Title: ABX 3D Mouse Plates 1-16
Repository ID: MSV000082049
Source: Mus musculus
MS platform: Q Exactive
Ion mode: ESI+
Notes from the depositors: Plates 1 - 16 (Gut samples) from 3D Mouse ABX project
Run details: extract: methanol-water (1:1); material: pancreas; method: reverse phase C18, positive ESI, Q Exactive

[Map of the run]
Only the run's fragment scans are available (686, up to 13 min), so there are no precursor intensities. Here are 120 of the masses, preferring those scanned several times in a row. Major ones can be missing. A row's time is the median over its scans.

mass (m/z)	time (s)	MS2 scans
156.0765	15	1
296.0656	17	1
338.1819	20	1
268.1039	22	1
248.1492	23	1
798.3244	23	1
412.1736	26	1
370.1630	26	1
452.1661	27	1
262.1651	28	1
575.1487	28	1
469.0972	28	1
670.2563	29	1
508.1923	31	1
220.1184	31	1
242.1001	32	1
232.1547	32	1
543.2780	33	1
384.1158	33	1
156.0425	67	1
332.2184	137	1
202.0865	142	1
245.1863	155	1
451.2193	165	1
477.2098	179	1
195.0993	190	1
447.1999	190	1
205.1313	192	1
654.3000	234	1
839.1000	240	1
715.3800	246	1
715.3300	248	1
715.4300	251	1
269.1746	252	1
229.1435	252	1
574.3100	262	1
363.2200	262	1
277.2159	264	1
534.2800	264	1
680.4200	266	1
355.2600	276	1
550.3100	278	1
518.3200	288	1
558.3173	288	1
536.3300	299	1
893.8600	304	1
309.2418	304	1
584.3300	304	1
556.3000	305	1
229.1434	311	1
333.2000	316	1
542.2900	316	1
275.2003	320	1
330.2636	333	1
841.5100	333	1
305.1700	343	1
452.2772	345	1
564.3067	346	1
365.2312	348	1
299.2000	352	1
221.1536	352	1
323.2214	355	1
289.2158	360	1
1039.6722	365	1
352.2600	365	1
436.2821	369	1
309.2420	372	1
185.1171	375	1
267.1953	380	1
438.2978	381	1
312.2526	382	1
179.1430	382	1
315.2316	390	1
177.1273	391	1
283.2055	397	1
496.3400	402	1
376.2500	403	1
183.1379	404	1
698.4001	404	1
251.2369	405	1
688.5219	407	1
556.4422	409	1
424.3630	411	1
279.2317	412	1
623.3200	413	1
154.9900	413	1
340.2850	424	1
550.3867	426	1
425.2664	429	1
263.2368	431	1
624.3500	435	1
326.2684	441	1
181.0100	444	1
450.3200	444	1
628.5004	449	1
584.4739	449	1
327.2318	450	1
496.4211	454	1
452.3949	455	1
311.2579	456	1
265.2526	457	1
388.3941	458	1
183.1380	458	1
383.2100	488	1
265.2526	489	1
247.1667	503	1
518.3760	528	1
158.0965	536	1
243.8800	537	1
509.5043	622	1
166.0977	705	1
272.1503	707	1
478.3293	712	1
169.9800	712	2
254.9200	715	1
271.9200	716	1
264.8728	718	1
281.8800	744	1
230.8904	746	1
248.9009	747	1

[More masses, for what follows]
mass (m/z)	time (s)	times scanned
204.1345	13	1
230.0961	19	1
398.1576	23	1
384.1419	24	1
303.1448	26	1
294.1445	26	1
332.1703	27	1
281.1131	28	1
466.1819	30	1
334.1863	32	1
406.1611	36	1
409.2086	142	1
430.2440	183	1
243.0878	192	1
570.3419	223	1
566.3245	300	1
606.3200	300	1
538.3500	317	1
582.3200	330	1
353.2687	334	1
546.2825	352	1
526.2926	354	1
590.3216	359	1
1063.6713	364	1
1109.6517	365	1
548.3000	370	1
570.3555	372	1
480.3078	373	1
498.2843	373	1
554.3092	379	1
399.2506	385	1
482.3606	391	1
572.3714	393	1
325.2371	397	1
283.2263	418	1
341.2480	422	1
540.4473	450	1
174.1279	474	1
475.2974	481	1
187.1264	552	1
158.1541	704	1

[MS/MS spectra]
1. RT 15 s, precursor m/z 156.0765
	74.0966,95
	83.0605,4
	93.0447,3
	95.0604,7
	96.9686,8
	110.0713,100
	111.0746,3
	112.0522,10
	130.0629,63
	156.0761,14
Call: Mass differences fit CH2O2 to 110.0713. Assigned product ions: 110.0713 C5H8N3+, 95.0604 C5H7N2+. C6H9N3O2, seen as [M+H]+; assigned to histidine, NC(Cc1c[nH]cn1)C(=O)O.

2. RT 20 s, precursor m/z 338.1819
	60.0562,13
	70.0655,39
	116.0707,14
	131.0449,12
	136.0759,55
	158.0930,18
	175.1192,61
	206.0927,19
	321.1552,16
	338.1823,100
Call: Mass differences fit NH3 to 321.1552. Assigned product ions: 175.1192 C6H15N4O2+, 136.0759 C8H10NO+, 70.0655 C4H8N+. [M+H]+ of C15H23N5O4; probably Kyotorphin, N=C(N)NCCCC(NC(=O)C(N)Cc1ccc(O)cc1)C(=O)O or a near isomer. Class: Carboxylic acids and derivatives.

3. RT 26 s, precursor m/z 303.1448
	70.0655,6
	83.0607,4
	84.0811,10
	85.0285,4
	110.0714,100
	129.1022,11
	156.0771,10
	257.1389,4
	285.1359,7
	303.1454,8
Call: Fragments: 156.0771 C6H10N3O2+, 129.1022 C6H13N2O+, 110.0714 C5H8N3+, 84.0811 C5H10N+. Tentatively Histidinyl-Phenylalanine, NC(Cc1cnc[nH]1)C(=O)NC(Cc1ccccc1)C(=O)O or a related isomer (C15H18N4O3, [M+H]+). Class: Carboxylic acids and derivatives.
Chance of each structure for C15H18N4O3 [M+H]+: Histidinyl-Phenylalanine, NC(Cc1cnc[nH]1)C(=O)NC(Cc1ccccc1)C(=O)O: 34% | Phe-his, NC(Cc1ccccc1)C(=O)NC(Cc1cnc[nH]1)C(=O)O: 5% | other: 61%

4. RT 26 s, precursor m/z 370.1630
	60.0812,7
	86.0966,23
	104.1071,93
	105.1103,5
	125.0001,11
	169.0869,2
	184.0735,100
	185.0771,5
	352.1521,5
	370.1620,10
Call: Assigned ions: 184.0735 C5H15NO4P+, 104.1071 C5H14NO+. A weak lead: LPC 6:1;O, C14H28NO8P, [M+H]+.

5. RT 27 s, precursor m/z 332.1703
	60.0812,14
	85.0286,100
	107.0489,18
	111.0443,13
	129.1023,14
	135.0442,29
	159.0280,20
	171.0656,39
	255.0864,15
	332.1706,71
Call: A weak lead: CAR 8:2;O3, C15H25NO7, [M+H]+.

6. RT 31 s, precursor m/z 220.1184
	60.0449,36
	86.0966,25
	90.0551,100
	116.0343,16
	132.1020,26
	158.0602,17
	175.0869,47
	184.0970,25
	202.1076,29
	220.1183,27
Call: Mass differences fit H2O to 202.1076, 2 H2O to 184.0970. Assigned ions: 90.0551 C3H8NO2+, 60.0449 C2H6NO+. Likely pantothenic acid, CC(C)(CO)C(O)C(=O)NCCC(=O)O (C9H17NO5, [M+H]+).
Chance of each structure for C9H17NO5 [M+H]+: pantothenic acid, CC(C)(CO)C(O)C(=O)NCCC(=O)O: 75% | other: 25%

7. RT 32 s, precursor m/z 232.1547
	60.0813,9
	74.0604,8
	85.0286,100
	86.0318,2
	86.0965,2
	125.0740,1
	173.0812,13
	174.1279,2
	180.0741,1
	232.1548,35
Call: Fragment formulas: 173.0812 C8H13O4+, 85.0286 C4H5O2+. Lipid: CAR 4:0 (C11H21NO4, [M+H]+).

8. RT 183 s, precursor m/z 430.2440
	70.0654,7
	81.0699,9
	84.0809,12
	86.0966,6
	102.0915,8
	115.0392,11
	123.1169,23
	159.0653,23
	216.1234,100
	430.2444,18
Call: Fragment formulas: 216.1234 C10H18NO4+, 159.0653 C7H11O4+, 123.1169 C9H15+, 84.0809 C5H10N+. Likely COC(=O)CCC(=O)OCCN1C(C)(C)CC(OC(=O)CCC(=O)OC)CC1(C)C (C21H35NO8, [M+H]+).
Chance of each structure for C21H35NO8 [M+H]+: COC(=O)CCC(=O)OCCN1C(C)(C)CC(OC(=O)CCC(=O)OC)CC1(C)C: 77% | other: 23%

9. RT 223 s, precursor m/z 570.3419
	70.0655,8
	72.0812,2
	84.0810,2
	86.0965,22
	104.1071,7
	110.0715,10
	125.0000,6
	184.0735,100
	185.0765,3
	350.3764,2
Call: Assigned product ions: 184.0735 C5H15NO4P+, 86.0965 C5H12N+, 70.0655 C4H8N+. A weak lead: LPC 18:1;O3, C26H52NO10P, [M+H]+.

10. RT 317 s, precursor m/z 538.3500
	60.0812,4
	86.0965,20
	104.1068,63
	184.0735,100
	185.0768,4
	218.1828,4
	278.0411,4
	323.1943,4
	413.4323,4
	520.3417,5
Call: Assigned product ions: 520.3417 C26H51NO7P+, 184.0735 C5H15NO4P+, 104.1068 C5H14NO+, 86.0965 C5H12N+. [M+H]+ of LPC 18:1;O, C26H52NO8P.

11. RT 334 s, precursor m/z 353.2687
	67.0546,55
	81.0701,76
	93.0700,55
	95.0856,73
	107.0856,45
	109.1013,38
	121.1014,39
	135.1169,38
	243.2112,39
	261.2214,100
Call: Assigned ions: 261.2214 C18H29O+, 107.0856 C8H11+, 95.0856 C7H11+, 93.0700 C7H9+, 81.0701 C6H9+, 67.0546 C5H7+. A weak lead: MG 18:3, C21H36O4, [M+H]+.

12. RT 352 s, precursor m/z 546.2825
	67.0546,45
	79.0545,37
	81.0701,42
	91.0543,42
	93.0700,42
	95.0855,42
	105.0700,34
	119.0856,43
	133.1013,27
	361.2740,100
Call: Peaks explained: 361.2740 C23H37O3+, 119.0856 C9H11+, 95.0855 C7H11+, 93.0700 C7H9+, 91.0543 C7H7+, 67.0546 C5H7+. A weak lead: LPS 20:4, C26H44NO9P, [M+H]+.

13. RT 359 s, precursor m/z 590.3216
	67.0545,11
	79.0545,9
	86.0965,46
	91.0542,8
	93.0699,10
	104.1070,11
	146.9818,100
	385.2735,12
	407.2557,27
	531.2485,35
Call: Mass differences fit C3H9N to 531.2485. Assigned product ions: 531.2485 C27H41NaO7P+, 146.9818 C2H5NaO4P+, 86.0965 C5H12N+, 67.0545 C5H7+. A weak lead: LPC 22:6, C30H50NO7P, [M+Na]+.

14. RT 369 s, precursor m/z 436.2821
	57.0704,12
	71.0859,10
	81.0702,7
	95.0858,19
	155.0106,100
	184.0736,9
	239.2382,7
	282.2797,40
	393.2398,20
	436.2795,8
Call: Probably LPE 16:0, C21H44NO7P, as [M+H-H2O]+.

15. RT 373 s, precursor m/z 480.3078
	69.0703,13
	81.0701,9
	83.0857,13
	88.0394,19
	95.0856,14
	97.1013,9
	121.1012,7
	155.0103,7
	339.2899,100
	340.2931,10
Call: Assigned product ions: 339.2899 C21H39O3+, 97.1013 C7H13+, 95.0856 C7H11+, 88.0394 C3H6NO2+, 83.0857 C6H11+, 69.0703 C5H9+. Fragments are those of a lysophosphatidylethanolamine. Mass fits LPE 18:1, C23H46NO7P, as [M+H]+.

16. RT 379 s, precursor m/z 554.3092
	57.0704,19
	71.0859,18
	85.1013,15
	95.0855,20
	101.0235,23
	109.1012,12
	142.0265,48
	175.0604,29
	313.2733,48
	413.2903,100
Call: Mass differences fit C2H8NO4P to 413.2903. Assigned ions: 413.2903 C23H41O6+, 313.2733 C19H37O3+, 175.0604 C7H11O5+, 142.0265 C2H9NO4P+, 101.0235 C4H5O3+, 95.0855 C7H11+. Probably PE 20:1;O2, C25H48NO10P, as [M+H]+.

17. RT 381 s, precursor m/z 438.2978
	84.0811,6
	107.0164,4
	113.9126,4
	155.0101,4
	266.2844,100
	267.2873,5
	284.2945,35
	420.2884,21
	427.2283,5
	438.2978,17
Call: Assigned ions: 420.2884 C21H43NO5P+, 284.2945 C18H38NO+, 266.2844 C18H36N+, 155.0101 C3H8O5P+, 84.0811 C5H10N+. LPE O-16:1, C21H44NO6P, [M+H]+ (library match).

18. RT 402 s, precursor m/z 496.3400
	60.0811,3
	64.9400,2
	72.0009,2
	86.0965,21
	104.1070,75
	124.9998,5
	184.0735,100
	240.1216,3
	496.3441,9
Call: Assigned product ions: 184.0735 C5H15NO4P+, 104.1070 C5H14NO+, 86.0965 C5H12N+. Level 3: LPC 16:0 | C24H50NO7P | [M+H]+. The spectrum gives chain length, not branching or attachment site.

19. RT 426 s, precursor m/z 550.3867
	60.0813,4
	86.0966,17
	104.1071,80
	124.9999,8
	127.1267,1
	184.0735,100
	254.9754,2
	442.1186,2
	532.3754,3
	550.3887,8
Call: Fragment formulas: 184.0735 C5H15NO4P+, 104.1071 C5H14NO+. LPC 20:1, C28H56NO7P, [M+H]+; lysophosphatidylcholine by its class-specific fragments.

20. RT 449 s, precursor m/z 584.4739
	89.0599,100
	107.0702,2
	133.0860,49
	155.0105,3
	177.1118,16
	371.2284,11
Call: Assigned product ions: 371.2284 C16H35O9+, 177.1118 C8H17O4+, 133.0860 C6H13O3+, 89.0599 C4H9O2+. Tentatively CCCCCCCCCCCCCCOCCOCCOCCOCCOCCOCCOCCOCCO or a related isomer (C30H62O9, [M+NH4]+).

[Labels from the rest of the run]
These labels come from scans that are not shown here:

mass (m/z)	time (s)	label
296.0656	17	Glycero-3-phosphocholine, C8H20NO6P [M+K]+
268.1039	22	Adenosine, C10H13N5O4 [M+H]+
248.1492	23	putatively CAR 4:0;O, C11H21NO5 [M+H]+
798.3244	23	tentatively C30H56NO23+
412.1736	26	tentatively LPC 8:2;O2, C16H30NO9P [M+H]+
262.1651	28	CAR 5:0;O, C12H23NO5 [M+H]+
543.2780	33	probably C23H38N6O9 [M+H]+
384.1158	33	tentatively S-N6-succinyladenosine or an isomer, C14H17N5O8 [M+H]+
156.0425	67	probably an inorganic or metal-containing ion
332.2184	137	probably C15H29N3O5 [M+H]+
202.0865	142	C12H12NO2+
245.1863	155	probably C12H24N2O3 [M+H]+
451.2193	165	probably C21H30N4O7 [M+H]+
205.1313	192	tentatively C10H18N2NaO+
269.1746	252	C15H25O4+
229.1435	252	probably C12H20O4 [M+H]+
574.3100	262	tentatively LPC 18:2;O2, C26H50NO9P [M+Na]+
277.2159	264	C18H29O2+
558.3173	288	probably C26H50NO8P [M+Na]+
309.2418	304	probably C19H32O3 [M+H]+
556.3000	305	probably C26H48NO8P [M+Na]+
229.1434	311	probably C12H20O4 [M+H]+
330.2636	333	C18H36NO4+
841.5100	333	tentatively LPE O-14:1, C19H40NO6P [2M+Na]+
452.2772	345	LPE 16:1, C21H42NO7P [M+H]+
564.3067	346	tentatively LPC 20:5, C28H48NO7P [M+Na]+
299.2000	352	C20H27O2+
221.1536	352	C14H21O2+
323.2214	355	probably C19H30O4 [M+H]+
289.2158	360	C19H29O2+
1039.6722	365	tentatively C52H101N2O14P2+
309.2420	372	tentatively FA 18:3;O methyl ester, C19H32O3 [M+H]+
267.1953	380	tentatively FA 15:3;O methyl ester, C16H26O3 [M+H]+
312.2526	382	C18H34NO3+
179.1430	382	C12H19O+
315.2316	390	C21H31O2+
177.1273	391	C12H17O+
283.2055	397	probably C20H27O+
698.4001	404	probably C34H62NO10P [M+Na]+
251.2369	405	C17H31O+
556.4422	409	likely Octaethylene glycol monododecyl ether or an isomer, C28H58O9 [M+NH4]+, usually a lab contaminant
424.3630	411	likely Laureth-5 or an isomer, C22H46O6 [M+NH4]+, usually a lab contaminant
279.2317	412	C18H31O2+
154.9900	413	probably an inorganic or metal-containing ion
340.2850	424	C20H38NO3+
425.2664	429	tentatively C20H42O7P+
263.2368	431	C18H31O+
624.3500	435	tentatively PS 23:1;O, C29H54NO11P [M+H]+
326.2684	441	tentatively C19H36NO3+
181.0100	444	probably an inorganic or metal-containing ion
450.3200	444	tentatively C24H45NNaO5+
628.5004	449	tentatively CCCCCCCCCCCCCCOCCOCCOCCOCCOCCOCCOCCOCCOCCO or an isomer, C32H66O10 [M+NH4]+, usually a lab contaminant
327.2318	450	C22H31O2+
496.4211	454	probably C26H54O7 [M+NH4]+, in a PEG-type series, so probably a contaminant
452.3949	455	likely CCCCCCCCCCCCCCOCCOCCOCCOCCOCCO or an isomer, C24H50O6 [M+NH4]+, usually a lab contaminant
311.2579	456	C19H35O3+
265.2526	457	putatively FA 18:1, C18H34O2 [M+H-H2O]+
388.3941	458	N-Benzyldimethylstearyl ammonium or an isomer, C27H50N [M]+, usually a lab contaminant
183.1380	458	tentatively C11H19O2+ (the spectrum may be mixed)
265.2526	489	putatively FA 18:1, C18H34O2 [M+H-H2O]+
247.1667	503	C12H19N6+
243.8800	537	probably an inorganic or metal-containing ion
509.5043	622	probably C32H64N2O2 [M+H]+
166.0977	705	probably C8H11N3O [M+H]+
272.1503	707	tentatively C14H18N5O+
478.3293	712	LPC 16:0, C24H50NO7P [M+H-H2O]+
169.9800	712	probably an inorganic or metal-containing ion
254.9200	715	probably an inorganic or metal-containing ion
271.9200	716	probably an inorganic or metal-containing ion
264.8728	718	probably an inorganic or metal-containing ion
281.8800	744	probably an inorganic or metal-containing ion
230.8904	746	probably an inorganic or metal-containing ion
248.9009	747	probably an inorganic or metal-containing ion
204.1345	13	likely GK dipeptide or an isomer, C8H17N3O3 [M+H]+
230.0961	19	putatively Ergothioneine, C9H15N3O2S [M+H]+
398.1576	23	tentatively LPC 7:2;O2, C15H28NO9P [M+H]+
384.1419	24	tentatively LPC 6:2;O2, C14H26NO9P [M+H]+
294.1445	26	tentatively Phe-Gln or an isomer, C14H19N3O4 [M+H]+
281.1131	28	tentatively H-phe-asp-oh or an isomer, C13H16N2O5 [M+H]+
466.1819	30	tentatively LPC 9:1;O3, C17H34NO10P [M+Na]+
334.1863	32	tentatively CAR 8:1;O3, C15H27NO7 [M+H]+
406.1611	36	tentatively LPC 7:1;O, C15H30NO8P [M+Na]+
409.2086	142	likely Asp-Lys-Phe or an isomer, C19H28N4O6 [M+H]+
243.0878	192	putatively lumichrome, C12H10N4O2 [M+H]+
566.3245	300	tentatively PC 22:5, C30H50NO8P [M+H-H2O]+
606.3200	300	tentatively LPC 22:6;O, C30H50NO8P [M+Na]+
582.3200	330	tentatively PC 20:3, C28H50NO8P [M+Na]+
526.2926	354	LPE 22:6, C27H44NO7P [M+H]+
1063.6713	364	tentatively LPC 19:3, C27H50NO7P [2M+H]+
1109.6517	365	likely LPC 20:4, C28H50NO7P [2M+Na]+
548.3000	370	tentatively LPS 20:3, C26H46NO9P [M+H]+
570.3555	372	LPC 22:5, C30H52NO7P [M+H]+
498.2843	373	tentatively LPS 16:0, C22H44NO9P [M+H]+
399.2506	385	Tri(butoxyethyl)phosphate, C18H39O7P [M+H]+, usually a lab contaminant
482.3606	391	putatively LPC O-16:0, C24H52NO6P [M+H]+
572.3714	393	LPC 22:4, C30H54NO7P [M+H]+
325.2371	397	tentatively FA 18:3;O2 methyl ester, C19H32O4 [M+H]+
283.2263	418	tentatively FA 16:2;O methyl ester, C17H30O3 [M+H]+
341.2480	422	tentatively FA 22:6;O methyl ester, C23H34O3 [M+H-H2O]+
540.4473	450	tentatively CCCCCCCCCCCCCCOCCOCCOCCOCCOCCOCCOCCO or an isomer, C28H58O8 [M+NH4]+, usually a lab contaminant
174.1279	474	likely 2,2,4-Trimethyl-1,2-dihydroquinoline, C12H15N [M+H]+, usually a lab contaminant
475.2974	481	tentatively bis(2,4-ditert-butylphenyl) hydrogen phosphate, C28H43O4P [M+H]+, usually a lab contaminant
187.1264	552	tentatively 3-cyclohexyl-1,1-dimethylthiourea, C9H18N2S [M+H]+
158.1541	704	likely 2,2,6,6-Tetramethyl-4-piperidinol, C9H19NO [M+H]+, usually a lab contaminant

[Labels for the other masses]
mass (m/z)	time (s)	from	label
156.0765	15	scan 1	likely histidine, C6H9N3O2 [M+H]+
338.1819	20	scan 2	likely Kyotorphin or an isomer, C15H23N5O4 [M+H]+
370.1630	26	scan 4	tentatively LPC 6:1;O, C14H28NO8P [M+H]+
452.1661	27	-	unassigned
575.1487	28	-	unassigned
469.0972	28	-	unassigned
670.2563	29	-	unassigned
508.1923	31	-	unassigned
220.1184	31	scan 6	likely pantothenic acid, C9H17NO5 [M+H]+
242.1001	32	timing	probably [M+Na]+ of the molecule that gives 220.1184 (likely pantothenic acid)
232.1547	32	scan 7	CAR 4:0, C11H21NO4 [M+H]+
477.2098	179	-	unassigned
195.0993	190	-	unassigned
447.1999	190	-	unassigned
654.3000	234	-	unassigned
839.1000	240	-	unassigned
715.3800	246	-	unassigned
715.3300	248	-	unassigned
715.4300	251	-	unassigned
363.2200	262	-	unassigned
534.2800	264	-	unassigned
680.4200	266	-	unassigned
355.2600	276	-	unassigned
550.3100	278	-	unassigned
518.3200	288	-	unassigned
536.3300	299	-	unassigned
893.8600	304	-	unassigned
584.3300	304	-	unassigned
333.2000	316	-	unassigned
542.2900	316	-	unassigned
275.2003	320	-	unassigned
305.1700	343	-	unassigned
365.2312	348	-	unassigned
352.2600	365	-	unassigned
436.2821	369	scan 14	likely LPE 16:0, C21H44NO7P [M+H-H2O]+
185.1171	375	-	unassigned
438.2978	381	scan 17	putatively LPE O-16:1, C21H44NO6P [M+H]+
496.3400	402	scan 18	LPC 16:0, C24H50NO7P [M+H]+
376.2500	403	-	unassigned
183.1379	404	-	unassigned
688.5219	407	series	likely a PEG-type polymer or detergent, one of a series 44.026 Da apart in neutral mass
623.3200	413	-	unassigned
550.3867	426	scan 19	LPC 20:1, C28H56NO7P [M+H]+
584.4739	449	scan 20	tentatively CCCCCCCCCCCCCCOCCOCCOCCOCCOCCOCCOCCOCCO or an isomer, C30H62O9 [M+NH4]+, usually a lab contaminant
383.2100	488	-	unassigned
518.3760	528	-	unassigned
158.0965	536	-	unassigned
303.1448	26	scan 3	tentatively Histidinyl-Phenylalanine or an isomer, C15H18N4O3 [M+H]+
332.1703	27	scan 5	tentatively CAR 8:2;O3, C15H25NO7 [M+H]+
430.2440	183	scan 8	likely COC(=O)CCC(=O)OCCN1C(C)(C)CC(OC(=O)CCC(=O)OC)CC1(C)C, C21H35NO8 [M+H]+, usually a lab contaminant
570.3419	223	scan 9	tentatively LPC 18:1;O3, C26H52NO10P [M+H]+
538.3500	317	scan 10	LPC 18:1;O, C26H52NO8P [M+H]+
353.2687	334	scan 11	tentatively MG 18:3, C21H36O4 [M+H]+
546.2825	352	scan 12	tentatively LPS 20:4, C26H44NO9P [M+H]+
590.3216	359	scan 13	tentatively LPC 22:6, C30H50NO7P [M+Na]+
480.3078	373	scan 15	LPE 18:1, C23H46NO7P [M+H]+
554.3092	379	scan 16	likely PE 20:1;O2, C25H48NO10P [M+H]+

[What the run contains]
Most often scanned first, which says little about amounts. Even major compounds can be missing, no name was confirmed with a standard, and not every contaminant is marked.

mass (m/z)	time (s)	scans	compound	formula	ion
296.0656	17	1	Glycero-3-phosphocholine	C8H20NO6P	[M+K]+
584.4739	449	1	tentatively CCCCCCCCCCCCCCOCCOCCOCCOCCOCCOCCOCCOCCO or an isomer, usually a lab contaminant	C30H62O9	[M+NH4]+
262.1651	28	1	CAR 5:0;O	C12H23NO5	[M+H]+
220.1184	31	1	likely pantothenic acid	C9H17NO5	[M+H]+
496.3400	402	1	LPC 16:0	C24H50NO7P	[M+H]+
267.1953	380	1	tentatively FA 15:3;O methyl ester	C16H26O3	[M+H]+
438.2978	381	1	putatively LPE O-16:1	C21H44NO6P	[M+H]+
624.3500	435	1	tentatively PS 23:1;O	C29H54NO11P	[M+H]+
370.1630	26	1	tentatively LPC 6:1;O	C14H28NO8P	[M+H]+
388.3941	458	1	N-Benzyldimethylstearyl ammonium or an isomer, usually a lab contaminant	C27H50N	[M]+
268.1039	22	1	Adenosine	C10H13N5O4	[M+H]+
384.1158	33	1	tentatively S-N6-succinyladenosine or an isomer	C14H17N5O8	[M+H]+
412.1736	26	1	tentatively LPC 8:2;O2	C16H30NO9P	[M+H]+
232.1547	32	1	CAR 4:0	C11H21NO4	[M+H]+
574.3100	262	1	tentatively LPC 18:2;O2	C26H50NO9P	[M+Na]+
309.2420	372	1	tentatively FA 18:3;O methyl ester	C19H32O3	[M+H]+
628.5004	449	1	tentatively CCCCCCCCCCCCCCOCCOCCOCCOCCOCCOCCOCCOCCOCCO or an isomer, usually a lab contaminant	C32H66O10	[M+NH4]+
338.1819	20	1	likely Kyotorphin or an isomer	C15H23N5O4	[M+H]+
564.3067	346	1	tentatively LPC 20:5	C28H48NO7P	[M+Na]+
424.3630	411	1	likely Laureth-5 or an isomer, usually a lab contaminant	C22H46O6	[M+NH4]+
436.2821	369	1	likely LPE 16:0	C21H44NO7P	[M+H-H2O]+
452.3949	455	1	likely CCCCCCCCCCCCCCOCCOCCOCCOCCOCCO or an isomer, usually a lab contaminant	C24H50O6	[M+NH4]+
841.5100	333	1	tentatively LPE O-14:1	C19H40NO6P	[2M+Na]+
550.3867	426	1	LPC 20:1	C28H56NO7P	[M+H]+
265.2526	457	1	putatively FA 18:1	C18H34O2	[M+H-H2O]+
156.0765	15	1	likely histidine	C6H9N3O2	[M+H]+
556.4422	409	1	likely Octaethylene glycol monododecyl ether or an isomer, usually a lab contaminant	C28H58O9	[M+NH4]+
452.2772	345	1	LPE 16:1	C21H42NO7P	[M+H]+
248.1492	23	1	putatively CAR 4:0;O	C11H21NO5	[M+H]+
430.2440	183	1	likely COC(=O)CCC(=O)OCCN1C(C)(C)CC(OC(=O)CCC(=O)OC)CC1(C)C, usually a lab contaminant	C21H35NO8	[M+H]+
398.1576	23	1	tentatively LPC 7:2;O2	C15H28NO9P	[M+H]+
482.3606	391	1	putatively LPC O-16:0	C24H52NO6P	[M+H]+
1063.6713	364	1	tentatively LPC 19:3	C27H50NO7P	[2M+H]+
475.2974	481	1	tentatively bis(2,4-ditert-butylphenyl) hydrogen phosphate, usually a lab contaminant	C28H43O4P	[M+H]+
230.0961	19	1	putatively Ergothioneine	C9H15N3O2S	[M+H]+
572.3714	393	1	LPC 22:4	C30H54NO7P	[M+H]+
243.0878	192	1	putatively lumichrome	C12H10N4O2	[M+H]+
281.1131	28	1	tentatively H-phe-asp-oh or an isomer	C13H16N2O5	[M+H]+
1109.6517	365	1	likely LPC 20:4	C28H50NO7P	[2M+Na]+
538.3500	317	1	LPC 18:1;O	C26H52NO8P	[M+H]+
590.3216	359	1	tentatively LPC 22:6	C30H50NO7P	[M+Na]+
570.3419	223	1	tentatively LPC 18:1;O3	C26H52NO10P	[M+H]+
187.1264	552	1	tentatively 3-cyclohexyl-1,1-dimethylthiourea	C9H18N2S	[M+H]+
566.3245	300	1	tentatively PC 22:5	C30H50NO8P	[M+H-H2O]+
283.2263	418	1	tentatively FA 16:2;O methyl ester	C17H30O3	[M+H]+
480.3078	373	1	LPE 18:1	C23H46NO7P	[M+H]+
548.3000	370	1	tentatively LPS 20:3	C26H46NO9P	[M+H]+
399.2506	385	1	Tri(butoxyethyl)phosphate, usually a lab contaminant	C18H39O7P	[M+H]+
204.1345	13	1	likely GK dipeptide or an isomer	C8H17N3O3	[M+H]+
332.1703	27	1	tentatively CAR 8:2;O3	C15H25NO7	[M+H]+
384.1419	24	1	tentatively LPC 6:2;O2	C14H26NO9P	[M+H]+
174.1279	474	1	likely 2,2,4-Trimethyl-1,2-dihydroquinoline, usually a lab contaminant	C12H15N	[M+H]+
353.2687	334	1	tentatively MG 18:3	C21H36O4	[M+H]+
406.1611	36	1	tentatively LPC 7:1;O	C15H30NO8P	[M+Na]+
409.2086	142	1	likely Asp-Lys-Phe or an isomer	C19H28N4O6	[M+H]+
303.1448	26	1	tentatively Histidinyl-Phenylalanine or an isomer	C15H18N4O3	[M+H]+
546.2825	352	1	tentatively LPS 20:4	C26H44NO9P	[M+H]+
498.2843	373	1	tentatively LPS 16:0	C22H44NO9P	[M+H]+
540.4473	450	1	tentatively CCCCCCCCCCCCCCOCCOCCOCCOCCOCCOCCOCCO or an isomer, usually a lab contaminant	C28H58O8	[M+NH4]+
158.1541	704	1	likely 2,2,6,6-Tetramethyl-4-piperidinol, usually a lab contaminant	C9H19NO	[M+H]+
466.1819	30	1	tentatively LPC 9:1;O3	C17H34NO10P	[M+Na]+
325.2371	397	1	tentatively FA 18:3;O2 methyl ester	C19H32O4	[M+H]+
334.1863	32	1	tentatively CAR 8:1;O3	C15H27NO7	[M+H]+
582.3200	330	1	tentatively PC 20:3	C28H50NO8P	[M+Na]+
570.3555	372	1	LPC 22:5	C30H52NO7P	[M+H]+
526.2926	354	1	LPE 22:6	C27H44NO7P	[M+H]+
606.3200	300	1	tentatively LPC 22:6;O	C30H50NO8P	[M+Na]+
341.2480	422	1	tentatively FA 22:6;O methyl ester	C23H34O3	[M+H-H2O]+
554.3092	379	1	likely PE 20:1;O2	C25H48NO10P	[M+H]+
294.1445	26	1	tentatively Phe-Gln or an isomer	C14H19N3O4	[M+H]+